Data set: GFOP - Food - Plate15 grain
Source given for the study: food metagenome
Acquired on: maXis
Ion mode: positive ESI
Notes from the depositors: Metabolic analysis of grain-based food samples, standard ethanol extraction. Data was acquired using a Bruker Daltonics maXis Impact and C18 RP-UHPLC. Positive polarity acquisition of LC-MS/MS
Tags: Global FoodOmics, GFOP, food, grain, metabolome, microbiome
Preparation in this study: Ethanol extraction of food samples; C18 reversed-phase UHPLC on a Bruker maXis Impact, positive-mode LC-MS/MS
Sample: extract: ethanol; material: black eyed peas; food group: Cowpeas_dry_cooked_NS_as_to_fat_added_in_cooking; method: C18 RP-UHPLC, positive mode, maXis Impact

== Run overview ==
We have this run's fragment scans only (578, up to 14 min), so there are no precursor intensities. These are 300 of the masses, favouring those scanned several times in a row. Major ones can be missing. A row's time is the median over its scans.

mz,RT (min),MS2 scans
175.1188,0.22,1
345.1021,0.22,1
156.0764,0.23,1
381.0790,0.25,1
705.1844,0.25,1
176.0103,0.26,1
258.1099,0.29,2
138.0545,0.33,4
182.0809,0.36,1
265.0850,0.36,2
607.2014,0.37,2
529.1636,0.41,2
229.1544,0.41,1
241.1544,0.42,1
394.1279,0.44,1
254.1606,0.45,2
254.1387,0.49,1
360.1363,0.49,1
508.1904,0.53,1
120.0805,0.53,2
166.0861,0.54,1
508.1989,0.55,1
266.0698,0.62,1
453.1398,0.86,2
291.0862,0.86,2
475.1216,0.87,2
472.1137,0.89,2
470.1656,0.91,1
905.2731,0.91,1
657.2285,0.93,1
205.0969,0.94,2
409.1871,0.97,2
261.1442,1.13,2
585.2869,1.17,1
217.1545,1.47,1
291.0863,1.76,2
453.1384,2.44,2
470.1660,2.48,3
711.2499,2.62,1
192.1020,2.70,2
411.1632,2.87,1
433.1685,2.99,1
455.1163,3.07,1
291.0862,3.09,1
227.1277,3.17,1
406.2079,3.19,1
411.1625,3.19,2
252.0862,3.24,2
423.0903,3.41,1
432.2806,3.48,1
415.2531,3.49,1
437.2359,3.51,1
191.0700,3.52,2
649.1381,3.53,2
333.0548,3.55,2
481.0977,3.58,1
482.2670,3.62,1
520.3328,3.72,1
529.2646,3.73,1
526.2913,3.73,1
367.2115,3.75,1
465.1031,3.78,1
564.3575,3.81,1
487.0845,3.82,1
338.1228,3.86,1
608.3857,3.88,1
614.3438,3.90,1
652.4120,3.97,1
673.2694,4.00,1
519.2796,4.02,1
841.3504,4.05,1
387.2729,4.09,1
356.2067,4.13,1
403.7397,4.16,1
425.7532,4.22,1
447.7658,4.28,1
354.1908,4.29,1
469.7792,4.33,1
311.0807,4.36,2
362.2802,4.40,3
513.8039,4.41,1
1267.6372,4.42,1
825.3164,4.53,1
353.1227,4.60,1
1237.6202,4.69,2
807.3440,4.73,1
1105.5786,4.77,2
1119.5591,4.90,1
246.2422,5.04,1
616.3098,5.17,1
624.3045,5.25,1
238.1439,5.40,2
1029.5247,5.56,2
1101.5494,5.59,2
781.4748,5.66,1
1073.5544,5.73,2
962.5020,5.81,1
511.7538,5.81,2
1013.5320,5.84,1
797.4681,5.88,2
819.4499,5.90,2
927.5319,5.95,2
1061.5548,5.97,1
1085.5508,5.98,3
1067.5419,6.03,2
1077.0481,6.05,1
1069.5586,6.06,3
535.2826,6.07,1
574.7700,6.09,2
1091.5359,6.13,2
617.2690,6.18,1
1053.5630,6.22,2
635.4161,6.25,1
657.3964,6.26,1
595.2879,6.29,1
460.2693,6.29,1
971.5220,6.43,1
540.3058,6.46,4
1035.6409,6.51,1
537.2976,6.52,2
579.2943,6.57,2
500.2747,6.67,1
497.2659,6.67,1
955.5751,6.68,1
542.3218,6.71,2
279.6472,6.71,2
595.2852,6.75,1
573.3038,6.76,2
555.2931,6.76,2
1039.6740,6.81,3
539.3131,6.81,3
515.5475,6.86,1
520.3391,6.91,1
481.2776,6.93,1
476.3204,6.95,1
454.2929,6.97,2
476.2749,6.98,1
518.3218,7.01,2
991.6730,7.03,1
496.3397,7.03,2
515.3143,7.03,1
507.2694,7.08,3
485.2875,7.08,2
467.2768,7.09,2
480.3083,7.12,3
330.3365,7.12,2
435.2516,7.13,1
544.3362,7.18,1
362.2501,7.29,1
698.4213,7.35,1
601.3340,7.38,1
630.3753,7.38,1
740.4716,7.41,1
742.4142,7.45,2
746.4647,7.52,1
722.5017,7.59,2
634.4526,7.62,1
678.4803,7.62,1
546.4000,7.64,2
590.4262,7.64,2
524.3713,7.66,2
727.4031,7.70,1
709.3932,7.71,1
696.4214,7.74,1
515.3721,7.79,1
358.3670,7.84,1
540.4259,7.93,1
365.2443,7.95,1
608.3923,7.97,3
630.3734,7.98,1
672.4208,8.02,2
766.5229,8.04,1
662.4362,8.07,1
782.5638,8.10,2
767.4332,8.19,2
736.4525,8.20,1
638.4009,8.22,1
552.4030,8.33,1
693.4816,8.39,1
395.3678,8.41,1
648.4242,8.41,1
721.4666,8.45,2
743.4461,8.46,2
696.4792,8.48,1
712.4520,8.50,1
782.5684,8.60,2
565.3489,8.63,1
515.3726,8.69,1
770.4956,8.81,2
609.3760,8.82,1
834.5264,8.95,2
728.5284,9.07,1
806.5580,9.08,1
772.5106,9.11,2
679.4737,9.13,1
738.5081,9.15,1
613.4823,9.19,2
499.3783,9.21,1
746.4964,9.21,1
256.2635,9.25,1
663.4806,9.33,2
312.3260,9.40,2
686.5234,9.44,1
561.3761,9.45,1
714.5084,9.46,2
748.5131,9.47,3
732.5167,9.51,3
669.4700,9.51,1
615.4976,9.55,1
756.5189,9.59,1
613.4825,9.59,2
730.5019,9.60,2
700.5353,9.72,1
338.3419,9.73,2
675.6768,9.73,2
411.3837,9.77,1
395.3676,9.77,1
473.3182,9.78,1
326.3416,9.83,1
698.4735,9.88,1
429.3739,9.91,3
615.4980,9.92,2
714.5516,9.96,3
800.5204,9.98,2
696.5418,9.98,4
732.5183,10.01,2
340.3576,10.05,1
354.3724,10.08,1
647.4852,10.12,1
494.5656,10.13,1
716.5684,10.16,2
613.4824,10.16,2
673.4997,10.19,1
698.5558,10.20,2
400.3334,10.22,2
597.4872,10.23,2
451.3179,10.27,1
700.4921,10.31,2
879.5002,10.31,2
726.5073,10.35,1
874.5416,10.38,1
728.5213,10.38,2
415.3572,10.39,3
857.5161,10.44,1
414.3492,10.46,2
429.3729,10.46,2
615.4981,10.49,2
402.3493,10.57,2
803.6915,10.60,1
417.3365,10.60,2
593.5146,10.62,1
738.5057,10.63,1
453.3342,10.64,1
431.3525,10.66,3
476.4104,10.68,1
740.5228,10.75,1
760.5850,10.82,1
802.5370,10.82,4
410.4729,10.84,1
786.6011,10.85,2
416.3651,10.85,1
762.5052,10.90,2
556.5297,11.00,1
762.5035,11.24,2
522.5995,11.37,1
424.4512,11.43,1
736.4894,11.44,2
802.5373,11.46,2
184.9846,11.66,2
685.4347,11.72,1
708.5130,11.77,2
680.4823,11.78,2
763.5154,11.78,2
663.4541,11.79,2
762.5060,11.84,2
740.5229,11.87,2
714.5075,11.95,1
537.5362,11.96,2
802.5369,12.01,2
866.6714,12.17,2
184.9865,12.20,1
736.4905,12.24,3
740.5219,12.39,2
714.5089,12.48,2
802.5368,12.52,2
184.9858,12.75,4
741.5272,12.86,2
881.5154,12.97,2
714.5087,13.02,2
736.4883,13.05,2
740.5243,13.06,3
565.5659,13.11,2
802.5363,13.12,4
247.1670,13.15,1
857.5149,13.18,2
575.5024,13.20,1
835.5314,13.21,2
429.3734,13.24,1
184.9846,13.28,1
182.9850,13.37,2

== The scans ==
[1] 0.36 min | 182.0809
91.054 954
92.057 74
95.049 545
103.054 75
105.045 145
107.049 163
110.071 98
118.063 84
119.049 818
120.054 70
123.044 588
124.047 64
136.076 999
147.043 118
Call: [M+H]+, C9H11NO3, NC(Cc1ccc(O)cc1)C(=O)O, Tyrosine [level 2].
Assigned peaks:
- 147.043 = C9H7O2+
- 136.076 = C8H10NO+ tyrosine immonium
- 123.044 = C7H7O2+
- 119.049 = C8H7O+
- 107.049 = C7H7O+ hydroxybenzyl
- 103.054 = C8H7+
- 95.049 = C6H7O+ from *c1ccc(O)cc1
- 91.054 = C7H7+ benzyl/tropylium

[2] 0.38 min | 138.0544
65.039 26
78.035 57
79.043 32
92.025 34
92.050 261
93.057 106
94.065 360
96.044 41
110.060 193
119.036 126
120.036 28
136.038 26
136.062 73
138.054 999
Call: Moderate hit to Trigonelline, C[n+]1cccc(C(=O)[O-])c1; C7H7NO2 as [M+H]+. The formula is firmer than the structure.
Assigned peaks:
- 138.054 = C7H8NO2+ (precursor)
- 110.060 = C6H8NO+
- 96.044 = C5H6NO+
- 94.065 = C6H8N+
- 93.057 = C6H7N+•
- 92.050 = C6H6N+
- 78.035 = C5H4N+
- 65.039 = C5H5+

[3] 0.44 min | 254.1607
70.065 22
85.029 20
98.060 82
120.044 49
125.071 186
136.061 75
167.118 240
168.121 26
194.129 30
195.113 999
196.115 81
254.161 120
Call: [M+H]+ of C11H19N5O2; a weak lead is Verpacamide A, NC(N)=NCCCC1NC(=O)C2CCCN2C1=O or something close to it. (p = 0.68). Likely class: Carboxylic acids and derivatives.
Assigned peaks:
- 254.161 = C11H20N5O2+ (precursor)
- 195.113 = C10H15N2O2+
- 167.118 = C9H15N2O+
- 125.071 = C6H9N2O+
- 120.044 = C7H6NO+
- 98.060 = C5H8NO+

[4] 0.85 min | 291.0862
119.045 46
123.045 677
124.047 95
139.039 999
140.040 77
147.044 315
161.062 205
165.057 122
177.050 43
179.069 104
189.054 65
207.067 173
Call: [M+H]+, C15H14O6, Oc1cc(O)c2c(c1)OC(c1ccc(O)c(O)c1)C(O)C2, epicatechin [level 2] Ambiguous: 3`,4,4`,5,7-Pentahydroxyflavan (Oc1cc(O)c2c(c1)OC(c1ccc(O)c(O)c1)CC2O) fits too. Belongs to Phenylpropanoids and polyketides > Flavonoids.
Assigned peaks:
- 189.054 = C11H9O3+
- 179.069 = C10H11O3+
- 147.044 = C9H7O2+
- 139.039 = C7H7O3+
- 123.045 = C7H7O2+

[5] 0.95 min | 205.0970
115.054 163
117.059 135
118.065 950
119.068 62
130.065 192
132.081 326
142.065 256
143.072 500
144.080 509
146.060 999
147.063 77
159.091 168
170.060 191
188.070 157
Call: Level 2: Tryptophan | C11H12N2O2 | [M+H]+ | NC(Cc1c[nH]c2ccccc12)C(=O)O. Compound class: Organoheterocyclic compounds / Indoles and derivatives.
Assigned peaks:
- 188.070 = C11H10NO2+
- 170.060 = C11H8NO+
- 159.091 = C10H11N2+ tryptophan immonium
- 146.060 = C9H8NO+
- 144.080 = C10H10N+
- 143.072 = C10H9N+•
- 142.065 = C10H8N+
- 132.081 = C9H10N+ from *Cc1c[nH]c2ccccc12
- 130.065 = C9H8N+ indolylmethyl (quinolinium)
- 118.065 = C8H8N+ from *c1c[nH]c2ccccc12
- 115.054 = C9H7+

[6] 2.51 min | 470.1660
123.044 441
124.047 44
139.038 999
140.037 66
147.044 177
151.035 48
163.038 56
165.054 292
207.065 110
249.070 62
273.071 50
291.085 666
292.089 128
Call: [M+NH4]+ of C21H24O11; a weak lead is Catechin 7-O-glucopyranoside, OCC1OC(Oc2cc(O)c3c(c2)OC(c2ccc(O)c(O)c2)C(O)C3)C(O)C(O)C1O or something close to it. (p = 0.53). Likely class: Flavonoids.
Assigned peaks:
- 291.085 = C15H15O6+
- 207.065 = C11H11O4+
- 165.054 = C9H9O3+
- 163.038 = C9H7O3+
- 147.044 = C9H7O2+
- 139.038 = C7H7O3+
- 123.044 = C7H7O2+
Candidates for C21H24O11 [M+NH4]+, with the chance of each:
- Catechin 7-O-glucopyranoside, OCC1OC(Oc2cc(O)c3c(c2)OC(c2ccc(O)c(O)c2)C(O)C3)C(O)C(O)C1O, p=33%
- Catechin 3-O-glucose, OCC1OC(OC2Cc3c(O)cc(O)cc3OC2c2ccc(O)c(O)c2)C(O)C(O)C1O, p=11%
- Catechin-5-O-glucoside, OCC1OC(Oc2cc(O)cc3c2CC(O)C(c2ccc(O)c(O)c2)O3)C(O)C(O)C1O, p=10%
- Catechin 3'-glucoside, OCC1OC(Oc2cc(C3Oc4cc(O)cc(O)c4CC3O)ccc2O)C(O)C(O)C1O, p=4%
- Catechin 4'-O-glucopyranoside, OCC1OC(Oc2ccc(C3Oc4cc(O)cc(O)c4CC3O)cc2O)C(O)C(O)C1O, p=4%
- none of these, p=38%

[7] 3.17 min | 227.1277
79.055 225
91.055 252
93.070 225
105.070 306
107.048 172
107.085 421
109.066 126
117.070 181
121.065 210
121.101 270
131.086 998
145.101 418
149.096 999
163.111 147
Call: C12H18O4, seen as [M+H]+. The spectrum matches 12-hydroxyjasmonic acid, O=C(O)CC1CCC(=O)C1CC=CCCO (MSI level 2). (Lipids and lipid-like molecules > Fatty Acyls).
Assigned peaks:
- 163.111 = C11H15O+
- 149.096 = C10H13O+
- 145.101 = C11H13+
- 131.086 = C10H11+
- 121.101 = C9H13+
- 121.065 = C8H9O+
- 117.070 = C9H9+
- 109.066 = C7H9O+
- 107.085 = C8H11+
- 107.048 = C7H7O+
- 105.070 = C8H9+
- 93.070 = C7H9+
- 79.055 = C6H7+

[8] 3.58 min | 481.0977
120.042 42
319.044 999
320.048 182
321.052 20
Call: [M+H]+ of C21H20O13; a weak lead is myricetin 4'-O-glucopyranoside, O=c1c(O)c(-c2cc(O)c(OC3OC(CO)C(O)C(O)C3O)c(O)c2)oc2cc(O)cc(O)c12 or something close to it. (p = 0.51). Likely class: Flavonoids.
Assigned peaks:
- 319.044 = C15H11O8+

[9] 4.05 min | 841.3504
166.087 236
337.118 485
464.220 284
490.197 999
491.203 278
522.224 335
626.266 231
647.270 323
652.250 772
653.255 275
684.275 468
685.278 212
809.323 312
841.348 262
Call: [M+H]+ of C41H52N4O15; a weak lead is COC(=O)C1C(=O)c2c([nH]c(Cc3[nH]c(C=O)c(C)c3CCOC3OC(CO)C(O)C(O)C3O)c2C)C1c1[nH]c(CC2NC(=O)C(C(O)CO)=C2C)c(C)c1CCC(=O)O or something close to it. (p = 0.69).
Assigned peaks:
- 841.348 = C41H53N4O15+ (precursor)
- 809.323 = C40H49N4O14+
- 684.275 = C34H42N3O12+
- 652.250 = C33H38N3O11+
- 490.197 = C27H28N3O6+
- 337.118 = C19H17N2O4+
- 166.087 = C9H12NO2+

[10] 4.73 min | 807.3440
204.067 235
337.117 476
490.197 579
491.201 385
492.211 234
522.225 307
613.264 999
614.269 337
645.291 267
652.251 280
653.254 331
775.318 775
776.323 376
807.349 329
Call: [M+H]+ of C41H50N4O13; a weak lead is C=CC1=C(C)C(Cc2[nH]c(C3c4[nH]c(Cc5[nH]c(C=O)c(C)c5CCOC5OC(CO)C(O)C(O)C5O)c(C)c4C(=O)C3C(=O)OC)c(CCC(=O)O)c2C)NC1=O or something close to it. (p = 0.62). Likely class: Tetrapyrroles and derivatives.
Assigned peaks:
- 807.349 = C41H51N4O13+ (precursor)
- 775.318 = C40H47N4O12+
- 645.291 = C35H41N4O8+
- 492.211 = C27H30N3O6+
- 491.201 = C24H31N2O9+
- 490.197 = C27H28N3O6+
- 337.117 = C19H17N2O4+

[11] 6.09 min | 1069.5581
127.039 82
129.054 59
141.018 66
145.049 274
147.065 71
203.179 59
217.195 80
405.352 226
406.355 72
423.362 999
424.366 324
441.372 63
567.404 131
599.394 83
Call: [M+H]+ of C54H84O21; probably Soyasaponin bg, CC1=C(O)C(=O)CC(OC2CC(C)(C)CC3C4=CCC5C6(C)CCC(OC7OC(C(=O)O)C(O)C(O)C7OC7OC(CO)C(O)C(O)C7OC7OC(C)C(O)C(O)C7O)C(C)(CO)C6CCC5(C)C4(C)CCC23C)O1 or a near isomer. (p = 0.72).
Assigned peaks:
- 599.394 = C36H55O7+
- 441.372 = C30H49O2+
- 423.362 = C30H47O+
- 405.352 = C30H45+
- 217.195 = C16H25+
- 203.179 = C15H23+
- 147.065 = C6H11O4+
- 145.049 = C6H9O4+
- 141.018 = C6H5O4+
- 129.054 = C6H9O3+
- 127.039 = C6H7O3+

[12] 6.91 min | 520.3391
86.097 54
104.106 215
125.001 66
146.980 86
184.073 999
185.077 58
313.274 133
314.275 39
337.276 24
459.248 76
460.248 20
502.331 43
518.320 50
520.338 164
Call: A weak lead: LPC 18:2, C26H50NO7P, [M+H]+. (p = 0.54).
Assigned peaks:
- 520.338 = C26H51NO7P+ (precursor)
- 313.274 = C19H37O3+
- 184.073 = C5H15NO4P+
- 104.106 = C5H14NO+
- 86.097 = C5H12N+

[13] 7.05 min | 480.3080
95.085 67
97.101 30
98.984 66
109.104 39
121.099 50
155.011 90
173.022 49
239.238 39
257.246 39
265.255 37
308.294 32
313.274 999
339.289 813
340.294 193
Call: lysophosphatidylethanolamine; LPE 18:1; C23H46NO7P; [M+H]+.
Assigned peaks:
- 339.289 = C21H39O3+
- 313.274 = C19H37O3+
- 155.011 = C3H8O5P+
- 98.984 = H4O4P+
- 95.085 = C7H11+

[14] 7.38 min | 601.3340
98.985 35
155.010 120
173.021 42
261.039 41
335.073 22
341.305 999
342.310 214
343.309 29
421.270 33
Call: Probably LPI 18:0, C27H53O12P, as [M+H]+. (p = 0.78).
Assigned peaks:
- 341.305 = C21H41O3+
- 261.039 = C13H9O6+
- 173.021 = C3H10O6P+
- 155.010 = C3H8O5P+

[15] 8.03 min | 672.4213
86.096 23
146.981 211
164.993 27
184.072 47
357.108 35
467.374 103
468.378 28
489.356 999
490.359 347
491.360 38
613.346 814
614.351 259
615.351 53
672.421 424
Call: Lipid PC 25:1;O (C33H64NO9P, [M+Na]+); chains and positions are not fixed. (p = 0.98).
Assigned peaks:
- 672.421 = C33H64NNaO9P+ (precursor)
- 613.346 = C30H55NaO9P+
- 467.374 = C28H51O5+
- 146.981 = C2H5NaO4P+

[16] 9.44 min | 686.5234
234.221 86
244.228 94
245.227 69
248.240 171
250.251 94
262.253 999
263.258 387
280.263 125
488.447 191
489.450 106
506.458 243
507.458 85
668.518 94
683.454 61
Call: A weak lead: HexCer 32:2;O3, C38H71NO9, [M+H]+. (p = 0.61).
Assigned peaks:
- 506.458 = C32H60NO3+
- 489.450 = C29H61O5+
- 488.447 = C32H58NO2+
- 280.263 = C18H34NO+
- 262.253 = C18H32N+
- 245.227 = C18H29+
- 234.221 = C16H28N+

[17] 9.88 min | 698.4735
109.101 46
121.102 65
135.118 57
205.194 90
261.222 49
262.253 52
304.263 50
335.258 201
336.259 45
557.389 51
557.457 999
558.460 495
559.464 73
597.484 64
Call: [M+H]+ of PE 33:4, C38H68NO8P (rule-based lipid annotation).
Assigned peaks:
- 557.457 = C36H61O4+
- 335.258 = C21H35O3+
- 304.263 = C20H34NO+
- 262.253 = C18H32N+
- 205.194 = C15H25+
- 109.101 = C8H13+

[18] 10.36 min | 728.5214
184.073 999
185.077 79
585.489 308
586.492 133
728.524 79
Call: phosphatidylcholine; PC 32:3; C40H74NO8P; [M+H]+.
Assigned peaks:
- 728.524 = C40H75NO8P+ (precursor)
- 585.489 = C38H65O4+
- 184.073 = C5H15NO4P+

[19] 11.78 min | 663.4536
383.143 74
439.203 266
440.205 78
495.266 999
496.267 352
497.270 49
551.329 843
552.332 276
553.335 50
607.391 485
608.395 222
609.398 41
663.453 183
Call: [M+H]+, C42H63O4P, CC(C)(C)c1ccc(OP(=O)(Oc2ccc(C(C)(C)C)cc2C(C)(C)C)Oc2ccc(C(C)(C)C)cc2C(C)(C)C)c(C(C)(C)C)c1, Tris(2,4-di-tert-butylphenyl)phosphate [level 2]. Belongs to Organic phosphoric acids and derivatives.
Assigned peaks:
- 663.453 = C42H64O4P+ (precursor)
- 607.391 = C38H56O4P+
- 551.329 = C34H48O4P+
- 495.266 = C30H40O4P+
- 439.203 = C26H32O4P+

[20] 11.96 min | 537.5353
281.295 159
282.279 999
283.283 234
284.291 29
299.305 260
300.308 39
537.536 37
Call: [M+H]+ of C34H68N2O2; a weak lead is N-[2-(hexadecanoylamino)ethyl]hexadecanamide, CCCCCCCCCCCCCCCC(=O)NCCNC(=O)CCCCCCCCCCCCCCC or something close to it. (p = 0.53). Likely class: Fatty Acyls.
Assigned peaks:
- 537.536 = C34H69N2O2+ (precursor)
- 299.305 = C18H39N2O+
- 282.279 = C18H36NO+
- 281.295 = C18H37N2+

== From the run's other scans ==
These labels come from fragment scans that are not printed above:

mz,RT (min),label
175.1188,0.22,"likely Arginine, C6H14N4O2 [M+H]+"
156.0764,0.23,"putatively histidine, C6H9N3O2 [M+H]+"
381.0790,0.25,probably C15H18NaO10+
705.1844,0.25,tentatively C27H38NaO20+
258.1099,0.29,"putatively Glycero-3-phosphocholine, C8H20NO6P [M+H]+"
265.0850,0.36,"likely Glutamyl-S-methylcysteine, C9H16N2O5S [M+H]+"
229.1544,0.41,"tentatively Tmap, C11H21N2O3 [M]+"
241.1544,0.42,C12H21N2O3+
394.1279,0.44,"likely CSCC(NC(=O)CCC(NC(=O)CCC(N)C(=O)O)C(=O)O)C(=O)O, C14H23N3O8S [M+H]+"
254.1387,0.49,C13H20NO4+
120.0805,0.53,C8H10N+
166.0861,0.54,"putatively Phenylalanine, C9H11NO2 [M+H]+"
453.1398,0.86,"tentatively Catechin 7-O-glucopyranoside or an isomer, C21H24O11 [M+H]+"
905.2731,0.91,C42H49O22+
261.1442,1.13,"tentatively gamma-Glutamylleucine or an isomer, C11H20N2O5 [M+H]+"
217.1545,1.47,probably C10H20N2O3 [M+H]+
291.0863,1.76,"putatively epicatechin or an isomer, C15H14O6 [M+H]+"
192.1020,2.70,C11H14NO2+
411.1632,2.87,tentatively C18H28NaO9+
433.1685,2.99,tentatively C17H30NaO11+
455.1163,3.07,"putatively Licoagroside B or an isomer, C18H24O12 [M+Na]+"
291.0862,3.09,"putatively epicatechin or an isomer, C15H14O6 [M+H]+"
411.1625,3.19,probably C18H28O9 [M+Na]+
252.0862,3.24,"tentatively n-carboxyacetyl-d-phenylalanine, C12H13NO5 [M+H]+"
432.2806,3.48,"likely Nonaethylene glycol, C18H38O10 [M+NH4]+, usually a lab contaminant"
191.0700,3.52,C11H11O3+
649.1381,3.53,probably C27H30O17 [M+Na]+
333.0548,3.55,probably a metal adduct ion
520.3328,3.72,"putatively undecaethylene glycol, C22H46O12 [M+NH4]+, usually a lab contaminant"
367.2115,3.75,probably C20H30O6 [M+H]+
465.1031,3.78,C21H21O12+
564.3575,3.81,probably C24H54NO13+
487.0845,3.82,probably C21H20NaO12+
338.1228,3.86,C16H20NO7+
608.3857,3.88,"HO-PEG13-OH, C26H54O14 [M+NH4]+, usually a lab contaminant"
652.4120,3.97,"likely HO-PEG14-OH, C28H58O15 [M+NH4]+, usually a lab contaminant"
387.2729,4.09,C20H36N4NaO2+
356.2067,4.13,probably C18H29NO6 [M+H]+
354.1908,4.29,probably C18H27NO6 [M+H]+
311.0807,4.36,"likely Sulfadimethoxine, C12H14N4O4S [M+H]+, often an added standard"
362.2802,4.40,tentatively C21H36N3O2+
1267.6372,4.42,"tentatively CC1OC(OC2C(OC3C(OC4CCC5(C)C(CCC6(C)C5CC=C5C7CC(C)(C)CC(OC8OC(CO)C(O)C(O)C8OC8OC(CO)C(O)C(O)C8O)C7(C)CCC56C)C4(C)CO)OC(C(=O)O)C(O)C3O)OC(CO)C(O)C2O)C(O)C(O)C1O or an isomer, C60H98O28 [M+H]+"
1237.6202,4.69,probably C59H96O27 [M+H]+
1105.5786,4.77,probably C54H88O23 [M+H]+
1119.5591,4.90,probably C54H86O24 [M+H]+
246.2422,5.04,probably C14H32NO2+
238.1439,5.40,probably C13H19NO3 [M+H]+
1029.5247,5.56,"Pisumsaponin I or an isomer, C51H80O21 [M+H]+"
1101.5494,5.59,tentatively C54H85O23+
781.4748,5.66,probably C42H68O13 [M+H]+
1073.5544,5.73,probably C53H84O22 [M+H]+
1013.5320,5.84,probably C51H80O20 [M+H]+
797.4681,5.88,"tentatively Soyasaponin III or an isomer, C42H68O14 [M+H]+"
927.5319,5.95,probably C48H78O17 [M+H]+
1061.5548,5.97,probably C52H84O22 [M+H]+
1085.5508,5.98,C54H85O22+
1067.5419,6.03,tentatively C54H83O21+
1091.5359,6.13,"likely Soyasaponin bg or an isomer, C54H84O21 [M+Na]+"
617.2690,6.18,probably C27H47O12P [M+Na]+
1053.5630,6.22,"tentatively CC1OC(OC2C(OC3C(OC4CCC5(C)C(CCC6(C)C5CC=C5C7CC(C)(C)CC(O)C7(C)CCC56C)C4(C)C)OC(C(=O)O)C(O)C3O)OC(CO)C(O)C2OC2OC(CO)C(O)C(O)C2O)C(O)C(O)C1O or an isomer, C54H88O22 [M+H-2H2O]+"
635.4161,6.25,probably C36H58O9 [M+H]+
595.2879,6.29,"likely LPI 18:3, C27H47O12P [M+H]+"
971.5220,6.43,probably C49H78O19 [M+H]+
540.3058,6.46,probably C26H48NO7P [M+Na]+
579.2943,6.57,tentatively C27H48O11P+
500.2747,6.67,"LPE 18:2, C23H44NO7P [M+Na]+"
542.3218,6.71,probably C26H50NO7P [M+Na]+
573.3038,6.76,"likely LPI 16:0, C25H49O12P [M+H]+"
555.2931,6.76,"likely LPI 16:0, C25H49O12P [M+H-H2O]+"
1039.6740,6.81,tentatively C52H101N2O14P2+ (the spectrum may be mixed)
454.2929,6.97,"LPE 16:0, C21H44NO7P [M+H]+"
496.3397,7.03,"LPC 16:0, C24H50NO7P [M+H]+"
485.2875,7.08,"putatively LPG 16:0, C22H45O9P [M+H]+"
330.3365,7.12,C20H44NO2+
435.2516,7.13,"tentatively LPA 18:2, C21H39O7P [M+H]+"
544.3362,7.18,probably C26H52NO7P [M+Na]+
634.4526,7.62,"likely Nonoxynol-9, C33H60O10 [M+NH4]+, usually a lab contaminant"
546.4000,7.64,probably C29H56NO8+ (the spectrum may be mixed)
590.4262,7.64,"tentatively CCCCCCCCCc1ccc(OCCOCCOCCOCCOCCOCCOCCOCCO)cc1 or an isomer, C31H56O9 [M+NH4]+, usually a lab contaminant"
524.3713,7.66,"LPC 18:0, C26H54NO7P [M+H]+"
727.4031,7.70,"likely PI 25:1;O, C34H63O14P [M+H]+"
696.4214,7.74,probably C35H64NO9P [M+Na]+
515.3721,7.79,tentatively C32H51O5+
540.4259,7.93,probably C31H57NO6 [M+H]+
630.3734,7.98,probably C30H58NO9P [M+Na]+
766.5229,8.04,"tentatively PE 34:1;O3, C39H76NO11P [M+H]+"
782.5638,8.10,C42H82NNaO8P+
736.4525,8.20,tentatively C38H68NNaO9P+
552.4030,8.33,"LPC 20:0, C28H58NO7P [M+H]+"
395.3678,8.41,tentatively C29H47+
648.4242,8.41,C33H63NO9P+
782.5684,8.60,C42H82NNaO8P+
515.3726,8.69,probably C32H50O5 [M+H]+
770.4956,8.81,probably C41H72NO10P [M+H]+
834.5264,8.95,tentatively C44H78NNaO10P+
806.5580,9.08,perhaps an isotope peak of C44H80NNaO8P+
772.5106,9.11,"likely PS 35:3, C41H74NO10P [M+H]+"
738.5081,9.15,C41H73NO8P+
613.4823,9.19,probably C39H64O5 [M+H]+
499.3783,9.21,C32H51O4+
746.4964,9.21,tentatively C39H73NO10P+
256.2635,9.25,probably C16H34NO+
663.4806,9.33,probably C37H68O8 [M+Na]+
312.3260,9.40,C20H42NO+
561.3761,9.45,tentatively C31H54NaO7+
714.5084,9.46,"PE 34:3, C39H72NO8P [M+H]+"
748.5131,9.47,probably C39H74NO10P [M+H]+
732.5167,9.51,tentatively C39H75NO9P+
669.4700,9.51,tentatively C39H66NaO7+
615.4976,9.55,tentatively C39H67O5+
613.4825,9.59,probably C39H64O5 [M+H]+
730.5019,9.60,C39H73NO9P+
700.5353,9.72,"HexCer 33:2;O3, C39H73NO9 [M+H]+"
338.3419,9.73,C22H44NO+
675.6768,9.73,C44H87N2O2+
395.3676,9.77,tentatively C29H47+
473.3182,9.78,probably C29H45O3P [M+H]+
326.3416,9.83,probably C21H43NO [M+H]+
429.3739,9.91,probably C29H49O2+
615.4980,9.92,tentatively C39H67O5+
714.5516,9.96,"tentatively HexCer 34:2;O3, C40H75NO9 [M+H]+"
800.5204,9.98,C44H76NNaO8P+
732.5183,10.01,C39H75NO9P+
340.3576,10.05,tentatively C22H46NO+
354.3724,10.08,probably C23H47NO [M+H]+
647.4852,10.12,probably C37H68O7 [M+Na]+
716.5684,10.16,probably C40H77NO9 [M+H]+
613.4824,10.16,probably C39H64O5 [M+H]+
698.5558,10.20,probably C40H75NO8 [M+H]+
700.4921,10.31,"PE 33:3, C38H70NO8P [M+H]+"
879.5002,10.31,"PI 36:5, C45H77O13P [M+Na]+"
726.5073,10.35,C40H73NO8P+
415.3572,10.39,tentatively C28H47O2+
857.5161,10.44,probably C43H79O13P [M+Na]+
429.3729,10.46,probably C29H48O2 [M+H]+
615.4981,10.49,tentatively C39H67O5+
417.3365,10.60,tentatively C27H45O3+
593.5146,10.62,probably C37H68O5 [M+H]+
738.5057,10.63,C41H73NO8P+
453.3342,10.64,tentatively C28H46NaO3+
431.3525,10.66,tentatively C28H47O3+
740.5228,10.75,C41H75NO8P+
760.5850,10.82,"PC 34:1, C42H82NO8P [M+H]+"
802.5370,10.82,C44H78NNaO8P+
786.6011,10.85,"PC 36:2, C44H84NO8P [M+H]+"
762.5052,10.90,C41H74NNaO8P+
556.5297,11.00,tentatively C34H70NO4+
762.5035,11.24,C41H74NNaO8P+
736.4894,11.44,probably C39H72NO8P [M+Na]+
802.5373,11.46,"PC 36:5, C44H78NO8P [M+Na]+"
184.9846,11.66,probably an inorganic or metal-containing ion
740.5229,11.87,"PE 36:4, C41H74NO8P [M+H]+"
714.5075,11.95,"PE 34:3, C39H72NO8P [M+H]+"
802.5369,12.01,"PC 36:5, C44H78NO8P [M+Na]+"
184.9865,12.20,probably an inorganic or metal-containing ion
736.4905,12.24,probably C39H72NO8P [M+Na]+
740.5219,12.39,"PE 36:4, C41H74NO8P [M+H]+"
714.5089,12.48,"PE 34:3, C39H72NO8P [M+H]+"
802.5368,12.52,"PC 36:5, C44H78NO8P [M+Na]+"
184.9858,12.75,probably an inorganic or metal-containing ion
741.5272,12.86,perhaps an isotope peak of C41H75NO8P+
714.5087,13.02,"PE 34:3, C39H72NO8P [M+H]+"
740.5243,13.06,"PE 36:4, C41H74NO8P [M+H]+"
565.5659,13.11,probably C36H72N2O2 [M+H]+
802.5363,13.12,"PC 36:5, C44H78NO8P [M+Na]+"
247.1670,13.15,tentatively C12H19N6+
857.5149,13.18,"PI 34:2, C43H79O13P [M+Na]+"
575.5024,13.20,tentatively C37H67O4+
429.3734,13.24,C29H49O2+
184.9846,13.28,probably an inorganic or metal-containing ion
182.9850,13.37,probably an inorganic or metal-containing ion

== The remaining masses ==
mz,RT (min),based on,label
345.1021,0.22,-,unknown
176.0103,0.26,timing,probably [M+K]+ of the molecule that gives 138.0545 (tentatively Trigonelline or an isomer)
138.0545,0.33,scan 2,"tentatively Trigonelline or an isomer, C7H7NO2 [M+H]+"
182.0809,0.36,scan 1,"putatively Tyrosine, C9H11NO3 [M+H]+"
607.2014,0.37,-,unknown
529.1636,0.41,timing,probably [2M+H]+ of the molecule that gives 265.0850 (likely Glutamyl-S-methylcysteine)
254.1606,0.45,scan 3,"tentatively Verpacamide A or an isomer, C11H19N5O2 [M+H]+"
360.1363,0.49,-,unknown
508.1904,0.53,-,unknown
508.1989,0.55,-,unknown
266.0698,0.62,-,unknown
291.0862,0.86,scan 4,"putatively epicatechin or an isomer, C15H14O6 [M+H]+"
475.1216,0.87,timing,probably [M+Na]+ of the molecule that gives 453.1398 (tentatively Catechin 7-O-glucopyranoside or an isomer)
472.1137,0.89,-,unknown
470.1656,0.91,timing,probably [M+NH4]+ of the molecule that gives 453.1398 (tentatively Catechin 7-O-glucopyranoside or an isomer)
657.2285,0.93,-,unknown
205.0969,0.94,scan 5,"putatively Tryptophan, C11H12N2O2 [M+H]+"
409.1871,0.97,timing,probably [2M+H]+ of the molecule that gives 205.0969 (putatively Tryptophan)
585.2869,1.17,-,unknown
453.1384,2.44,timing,probably [M+H]+ of the molecule that gives 470.1660 (tentatively Catechin 7-O-glucopyranoside or an isomer)
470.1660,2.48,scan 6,"tentatively Catechin 7-O-glucopyranoside or an isomer, C21H24O11 [M+NH4]+"
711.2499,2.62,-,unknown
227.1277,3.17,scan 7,"putatively 12-hydroxyjasmonic acid, C12H18O4 [M+H]+"
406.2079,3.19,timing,probably [M+NH4]+ of the molecule that gives 411.1625 (C18H28O9)
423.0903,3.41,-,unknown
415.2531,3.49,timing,"probably [M+H]+ of the molecule that gives 432.2806 (likely Nonaethylene glycol), usually a lab contaminant"
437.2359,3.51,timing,"probably [M+Na]+ of the molecule that gives 432.2806 (likely Nonaethylene glycol), usually a lab contaminant"
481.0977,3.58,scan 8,"tentatively myricetin 4'-O-glucopyranoside or an isomer, C21H20O13 [M+H]+"
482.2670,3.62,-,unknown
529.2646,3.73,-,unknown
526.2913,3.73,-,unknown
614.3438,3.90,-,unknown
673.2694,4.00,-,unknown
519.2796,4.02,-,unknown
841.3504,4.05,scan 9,"tentatively COC(=O)C1C(=O)c2c([nH]c(Cc3[nH]c(C=O)c(C)c3CCOC3OC(CO)C(O)C(O)C3O)c2C)C1c1[nH]c(CC2NC(=O)C(C(O)CO)=C2C)c(C)c1CCC(=O)O or an isomer, C41H52N4O15 [M+H]+"
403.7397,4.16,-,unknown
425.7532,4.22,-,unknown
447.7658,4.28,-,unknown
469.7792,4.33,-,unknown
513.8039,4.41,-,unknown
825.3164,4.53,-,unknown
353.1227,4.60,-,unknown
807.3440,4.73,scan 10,"tentatively C=CC1=C(C)C(Cc2[nH]c(C3c4[nH]c(Cc5[nH]c(C=O)c(C)c5CCOC5OC(CO)C(O)C(O)C5O)c(C)c4C(=O)C3C(=O)OC)c(CCC(=O)O)c2C)NC1=O or an isomer, C41H50N4O13 [M+H]+"
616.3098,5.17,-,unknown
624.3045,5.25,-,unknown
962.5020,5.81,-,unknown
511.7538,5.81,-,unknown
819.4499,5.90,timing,probably [M+Na]+ of the molecule that gives 797.4681 (tentatively Soyasaponin III or an isomer)
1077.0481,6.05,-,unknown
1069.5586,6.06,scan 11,"likely Soyasaponin bg or an isomer, C54H84O21 [M+H]+"
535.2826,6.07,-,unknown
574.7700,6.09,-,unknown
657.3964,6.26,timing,probably [M+Na]+ of the molecule that gives 635.4161 (C36H58O9)
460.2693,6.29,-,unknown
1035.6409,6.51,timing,probably [2M+H]+ of the molecule that gives 540.3058 (C26H48NO7P)
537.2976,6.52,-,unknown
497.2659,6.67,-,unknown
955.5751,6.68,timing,probably [2M+H]+ of the molecule that gives 500.2747 (LPE 18:2)
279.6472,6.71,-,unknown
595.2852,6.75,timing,probably [M+Na]+ of the molecule that gives 573.3038 (likely LPI 16:0)
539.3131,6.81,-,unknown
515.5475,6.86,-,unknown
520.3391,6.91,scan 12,"tentatively LPC 18:2, C26H50NO7P [M+H]+"
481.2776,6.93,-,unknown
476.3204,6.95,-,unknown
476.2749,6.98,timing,probably [M+Na]+ of the molecule that gives 454.2929 (LPE 16:0)
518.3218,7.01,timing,probably [M+Na]+ of the molecule that gives 496.3397 (LPC 16:0)
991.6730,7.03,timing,probably [2M+H]+ of the molecule that gives 496.3397 (LPC 16:0)
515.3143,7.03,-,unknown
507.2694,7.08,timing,probably [M+Na]+ of the molecule that gives 485.2875 (putatively LPG 16:0)
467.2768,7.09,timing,probably [M+H-H2O]+ of the molecule that gives 485.2875 (putatively LPG 16:0)
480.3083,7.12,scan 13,"LPE 18:1, C23H46NO7P [M+H]+"
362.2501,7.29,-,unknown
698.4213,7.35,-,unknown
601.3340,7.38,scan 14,"likely LPI 18:0, C27H53O12P [M+H]+"
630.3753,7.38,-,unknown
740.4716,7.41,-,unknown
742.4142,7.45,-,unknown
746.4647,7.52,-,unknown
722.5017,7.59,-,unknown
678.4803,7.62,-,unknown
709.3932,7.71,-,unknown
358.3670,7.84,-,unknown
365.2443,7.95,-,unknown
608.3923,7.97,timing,probably [M+H]+ of the molecule that gives 630.3734 (C30H58NO9P)
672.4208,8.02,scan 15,"PC 25:1;O, C33H64NO9P [M+Na]+"
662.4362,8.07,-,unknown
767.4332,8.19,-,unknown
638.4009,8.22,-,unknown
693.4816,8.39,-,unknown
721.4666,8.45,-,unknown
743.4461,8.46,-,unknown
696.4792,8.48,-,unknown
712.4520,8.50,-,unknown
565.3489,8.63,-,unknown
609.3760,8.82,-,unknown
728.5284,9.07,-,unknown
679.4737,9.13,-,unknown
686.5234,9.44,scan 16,"tentatively HexCer 32:2;O3, C38H71NO9 [M+H]+"
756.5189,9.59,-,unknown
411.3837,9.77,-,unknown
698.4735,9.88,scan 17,"PE 33:4, C38H68NO8P [M+H]+"
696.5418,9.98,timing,probably [M+H-H2O]+ of the molecule that gives 714.5516 (tentatively HexCer 34:2;O3)
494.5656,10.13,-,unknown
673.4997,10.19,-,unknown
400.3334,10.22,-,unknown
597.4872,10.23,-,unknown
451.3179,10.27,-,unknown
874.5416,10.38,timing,probably [M+NH4]+ of the molecule that gives 879.5002 (PI 36:5)
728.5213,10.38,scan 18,"PC 32:3, C40H74NO8P [M+H]+"
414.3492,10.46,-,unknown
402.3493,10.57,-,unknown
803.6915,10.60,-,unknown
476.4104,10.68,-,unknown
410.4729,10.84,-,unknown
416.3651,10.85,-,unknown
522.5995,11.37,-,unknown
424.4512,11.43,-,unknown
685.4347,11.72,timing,"probably [M+Na]+ of the molecule that gives 663.4541 (putatively Tris(2,4-di-tert-butylphenyl)phosphate), usually a lab contaminant"
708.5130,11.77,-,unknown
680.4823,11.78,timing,"probably [M+NH4]+ of the molecule that gives 663.4541 (putatively Tris(2,4-di-tert-butylphenyl)phosphate), usually a lab contaminant"
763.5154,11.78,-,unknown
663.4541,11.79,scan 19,"putatively Tris(2,4-di-tert-butylphenyl)phosphate, C42H63O4P [M+H]+, usually a lab contaminant"
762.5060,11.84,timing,probably [M+Na]+ of the molecule that gives 740.5229 (PE 36:4)
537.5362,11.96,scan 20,"tentatively N-[2-(hexadecanoylamino)ethyl]hexadecanamide or an isomer, C34H68N2O2 [M+H]+, usually a lab contaminant"
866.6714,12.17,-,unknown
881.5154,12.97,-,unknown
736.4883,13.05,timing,probably [M+Na]+ of the molecule that gives 714.5087 (PE 34:3)
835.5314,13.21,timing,probably [M+H]+ of the molecule that gives 857.5149 (PI 34:2)

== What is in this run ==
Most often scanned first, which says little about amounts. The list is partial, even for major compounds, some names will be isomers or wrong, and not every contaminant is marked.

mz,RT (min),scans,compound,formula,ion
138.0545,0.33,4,tentatively Trigonelline or an isomer,C7H7NO2,[M+H]+
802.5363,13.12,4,PC 36:5,C44H78NO8P,[M+Na]+
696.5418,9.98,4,tentatively HexCer 34:2;O3,C40H75NO9,probably [M+H-H2O]+
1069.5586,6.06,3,likely Soyasaponin bg or an isomer,C54H84O21,[M+H]+
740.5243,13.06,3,PE 36:4,C41H74NO8P,[M+H]+
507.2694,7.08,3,putatively LPG 16:0,C22H45O9P,probably [M+Na]+
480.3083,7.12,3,LPE 18:1,C23H46NO7P,[M+H]+
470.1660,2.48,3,tentatively Catechin 7-O-glucopyranoside or an isomer,C21H24O11,[M+NH4]+
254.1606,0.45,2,tentatively Verpacamide A or an isomer,C11H19N5O2,[M+H]+
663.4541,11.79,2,"putatively Tris(2,4-di-tert-butylphenyl)phosphate, usually a lab contaminant",C42H63O4P,[M+H]+
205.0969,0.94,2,putatively Tryptophan,C11H12N2O2,[M+H]+
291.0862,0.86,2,putatively epicatechin or an isomer,C15H14O6,[M+H]+
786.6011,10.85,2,PC 36:2,C44H84NO8P,[M+H]+
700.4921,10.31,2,PE 33:3,C38H70NO8P,[M+H]+
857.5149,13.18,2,PI 34:2,C43H79O13P,[M+Na]+
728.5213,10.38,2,PC 32:3,C40H74NO8P,[M+H]+
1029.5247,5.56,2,Pisumsaponin I or an isomer,C51H80O21,[M+H]+
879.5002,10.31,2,PI 36:5,C45H77O13P,[M+Na]+
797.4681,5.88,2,tentatively Soyasaponin III or an isomer,C42H68O14,[M+H]+
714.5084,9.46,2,PE 34:3,C39H72NO8P,[M+H]+
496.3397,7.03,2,LPC 16:0,C24H50NO7P,[M+H]+
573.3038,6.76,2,likely LPI 16:0,C25H49O12P,[M+H]+
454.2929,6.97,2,LPE 16:0,C21H44NO7P,[M+H]+
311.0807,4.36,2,"likely Sulfadimethoxine, often an added standard",C12H14N4O4S,[M+H]+
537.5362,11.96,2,"tentatively N-[2-(hexadecanoylamino)ethyl]hexadecanamide or an isomer, usually a lab contaminant",C34H68N2O2,[M+H]+
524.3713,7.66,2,LPC 18:0,C26H54NO7P,[M+H]+
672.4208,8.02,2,PC 25:1;O,C33H64NO9P,[M+Na]+
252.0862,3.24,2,tentatively n-carboxyacetyl-d-phenylalanine,C12H13NO5,[M+H]+
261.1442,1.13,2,tentatively gamma-Glutamylleucine or an isomer,C11H20N2O5,[M+H]+
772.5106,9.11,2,likely PS 35:3,C41H74NO10P,[M+H]+
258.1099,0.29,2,putatively Glycero-3-phosphocholine,C8H20NO6P,[M+H]+
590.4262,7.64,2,"tentatively CCCCCCCCCc1ccc(OCCOCCOCCOCCOCCOCCOCCOCCO)cc1 or an isomer, usually a lab contaminant",C31H56O9,[M+NH4]+
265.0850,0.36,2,likely Glutamyl-S-methylcysteine,C9H16N2O5S,[M+H]+
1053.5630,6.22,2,tentatively CC1OC(OC2C(OC3C(OC4CCC5(C)C(CCC6(C)C5CC=C5C7CC(C)(C)CC(O)C7(C)CCC56C)C4(C)C)OC(C(=O)O)C(O)C3O)OC(CO)C(O)C2OC2OC(CO)C(O)C(O)C2O)C(O)C(O)C1O or an isomer,C54H88O22,[M+H-2H2O]+
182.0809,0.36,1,putatively Tyrosine,C9H11NO3,[M+H]+
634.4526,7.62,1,"likely Nonoxynol-9, usually a lab contaminant",C33H60O10,[M+NH4]+
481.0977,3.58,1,tentatively myricetin 4'-O-glucopyranoside or an isomer,C21H20O13,[M+H]+
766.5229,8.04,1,tentatively PE 34:1;O3,C39H76NO11P,[M+H]+
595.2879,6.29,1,likely LPI 18:3,C27H47O12P,[M+H]+
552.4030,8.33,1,LPC 20:0,C28H58NO7P,[M+H]+
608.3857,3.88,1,"HO-PEG13-OH, usually a lab contaminant",C26H54O14,[M+NH4]+
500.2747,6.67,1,LPE 18:2,C23H44NO7P,[M+Na]+
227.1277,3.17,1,putatively 12-hydroxyjasmonic acid,C12H18O4,[M+H]+
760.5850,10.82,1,PC 34:1,C42H82NO8P,[M+H]+
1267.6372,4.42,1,tentatively CC1OC(OC2C(OC3C(OC4CCC5(C)C(CCC6(C)C5CC=C5C7CC(C)(C)CC(OC8OC(CO)C(O)C(O)C8OC8OC(CO)C(O)C(O)C8O)C7(C)CCC56C)C4(C)CO)OC(C(=O)O)C(O)C3O)OC(CO)C(O)C2O)C(O)C(O)C1O or an isomer,C60H98O28,[M+H]+
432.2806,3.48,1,"likely Nonaethylene glycol, usually a lab contaminant",C18H38O10,[M+NH4]+
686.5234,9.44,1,tentatively HexCer 32:2;O3,C38H71NO9,[M+H]+
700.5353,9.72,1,HexCer 33:2;O3,C39H73NO9,[M+H]+
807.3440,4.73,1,tentatively C=CC1=C(C)C(Cc2[nH]c(C3c4[nH]c(Cc5[nH]c(C=O)c(C)c5CCOC5OC(CO)C(O)C(O)C5O)c(C)c4C(=O)C3C(=O)OC)c(CCC(=O)O)c2C)NC1=O or an isomer,C41H50N4O13,[M+H]+
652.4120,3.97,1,"likely HO-PEG14-OH, usually a lab contaminant",C28H58O15,[M+NH4]+
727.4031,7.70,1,likely PI 25:1;O,C34H63O14P,[M+H]+
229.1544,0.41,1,tentatively Tmap,C11H21N2O3,[M]+
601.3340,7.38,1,likely LPI 18:0,C27H53O12P,[M+H]+
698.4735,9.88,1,PE 33:4,C38H68NO8P,[M+H]+
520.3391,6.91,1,tentatively LPC 18:2,C26H50NO7P,[M+H]+
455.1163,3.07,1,putatively Licoagroside B or an isomer,C18H24O12,[M+Na]+
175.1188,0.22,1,likely Arginine,C6H14N4O2,[M+H]+
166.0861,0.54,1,putatively Phenylalanine,C9H11NO2,[M+H]+
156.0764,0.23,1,putatively histidine,C6H9N3O2,[M+H]+
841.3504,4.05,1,tentatively COC(=O)C1C(=O)c2c([nH]c(Cc3[nH]c(C=O)c(C)c3CCOC3OC(CO)C(O)C(O)C3O)c2C)C1c1[nH]c(CC2NC(=O)C(C(O)CO)=C2C)c(C)c1CCC(=O)O or an isomer,C41H52N4O15,[M+H]+
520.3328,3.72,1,"putatively undecaethylene glycol, usually a lab contaminant",C22H46O12,[M+NH4]+
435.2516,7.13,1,tentatively LPA 18:2,C21H39O7P,[M+H]+
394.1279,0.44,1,likely CSCC(NC(=O)CCC(NC(=O)CCC(N)C(=O)O)C(=O)O)C(=O)O,C14H23N3O8S,[M+H]+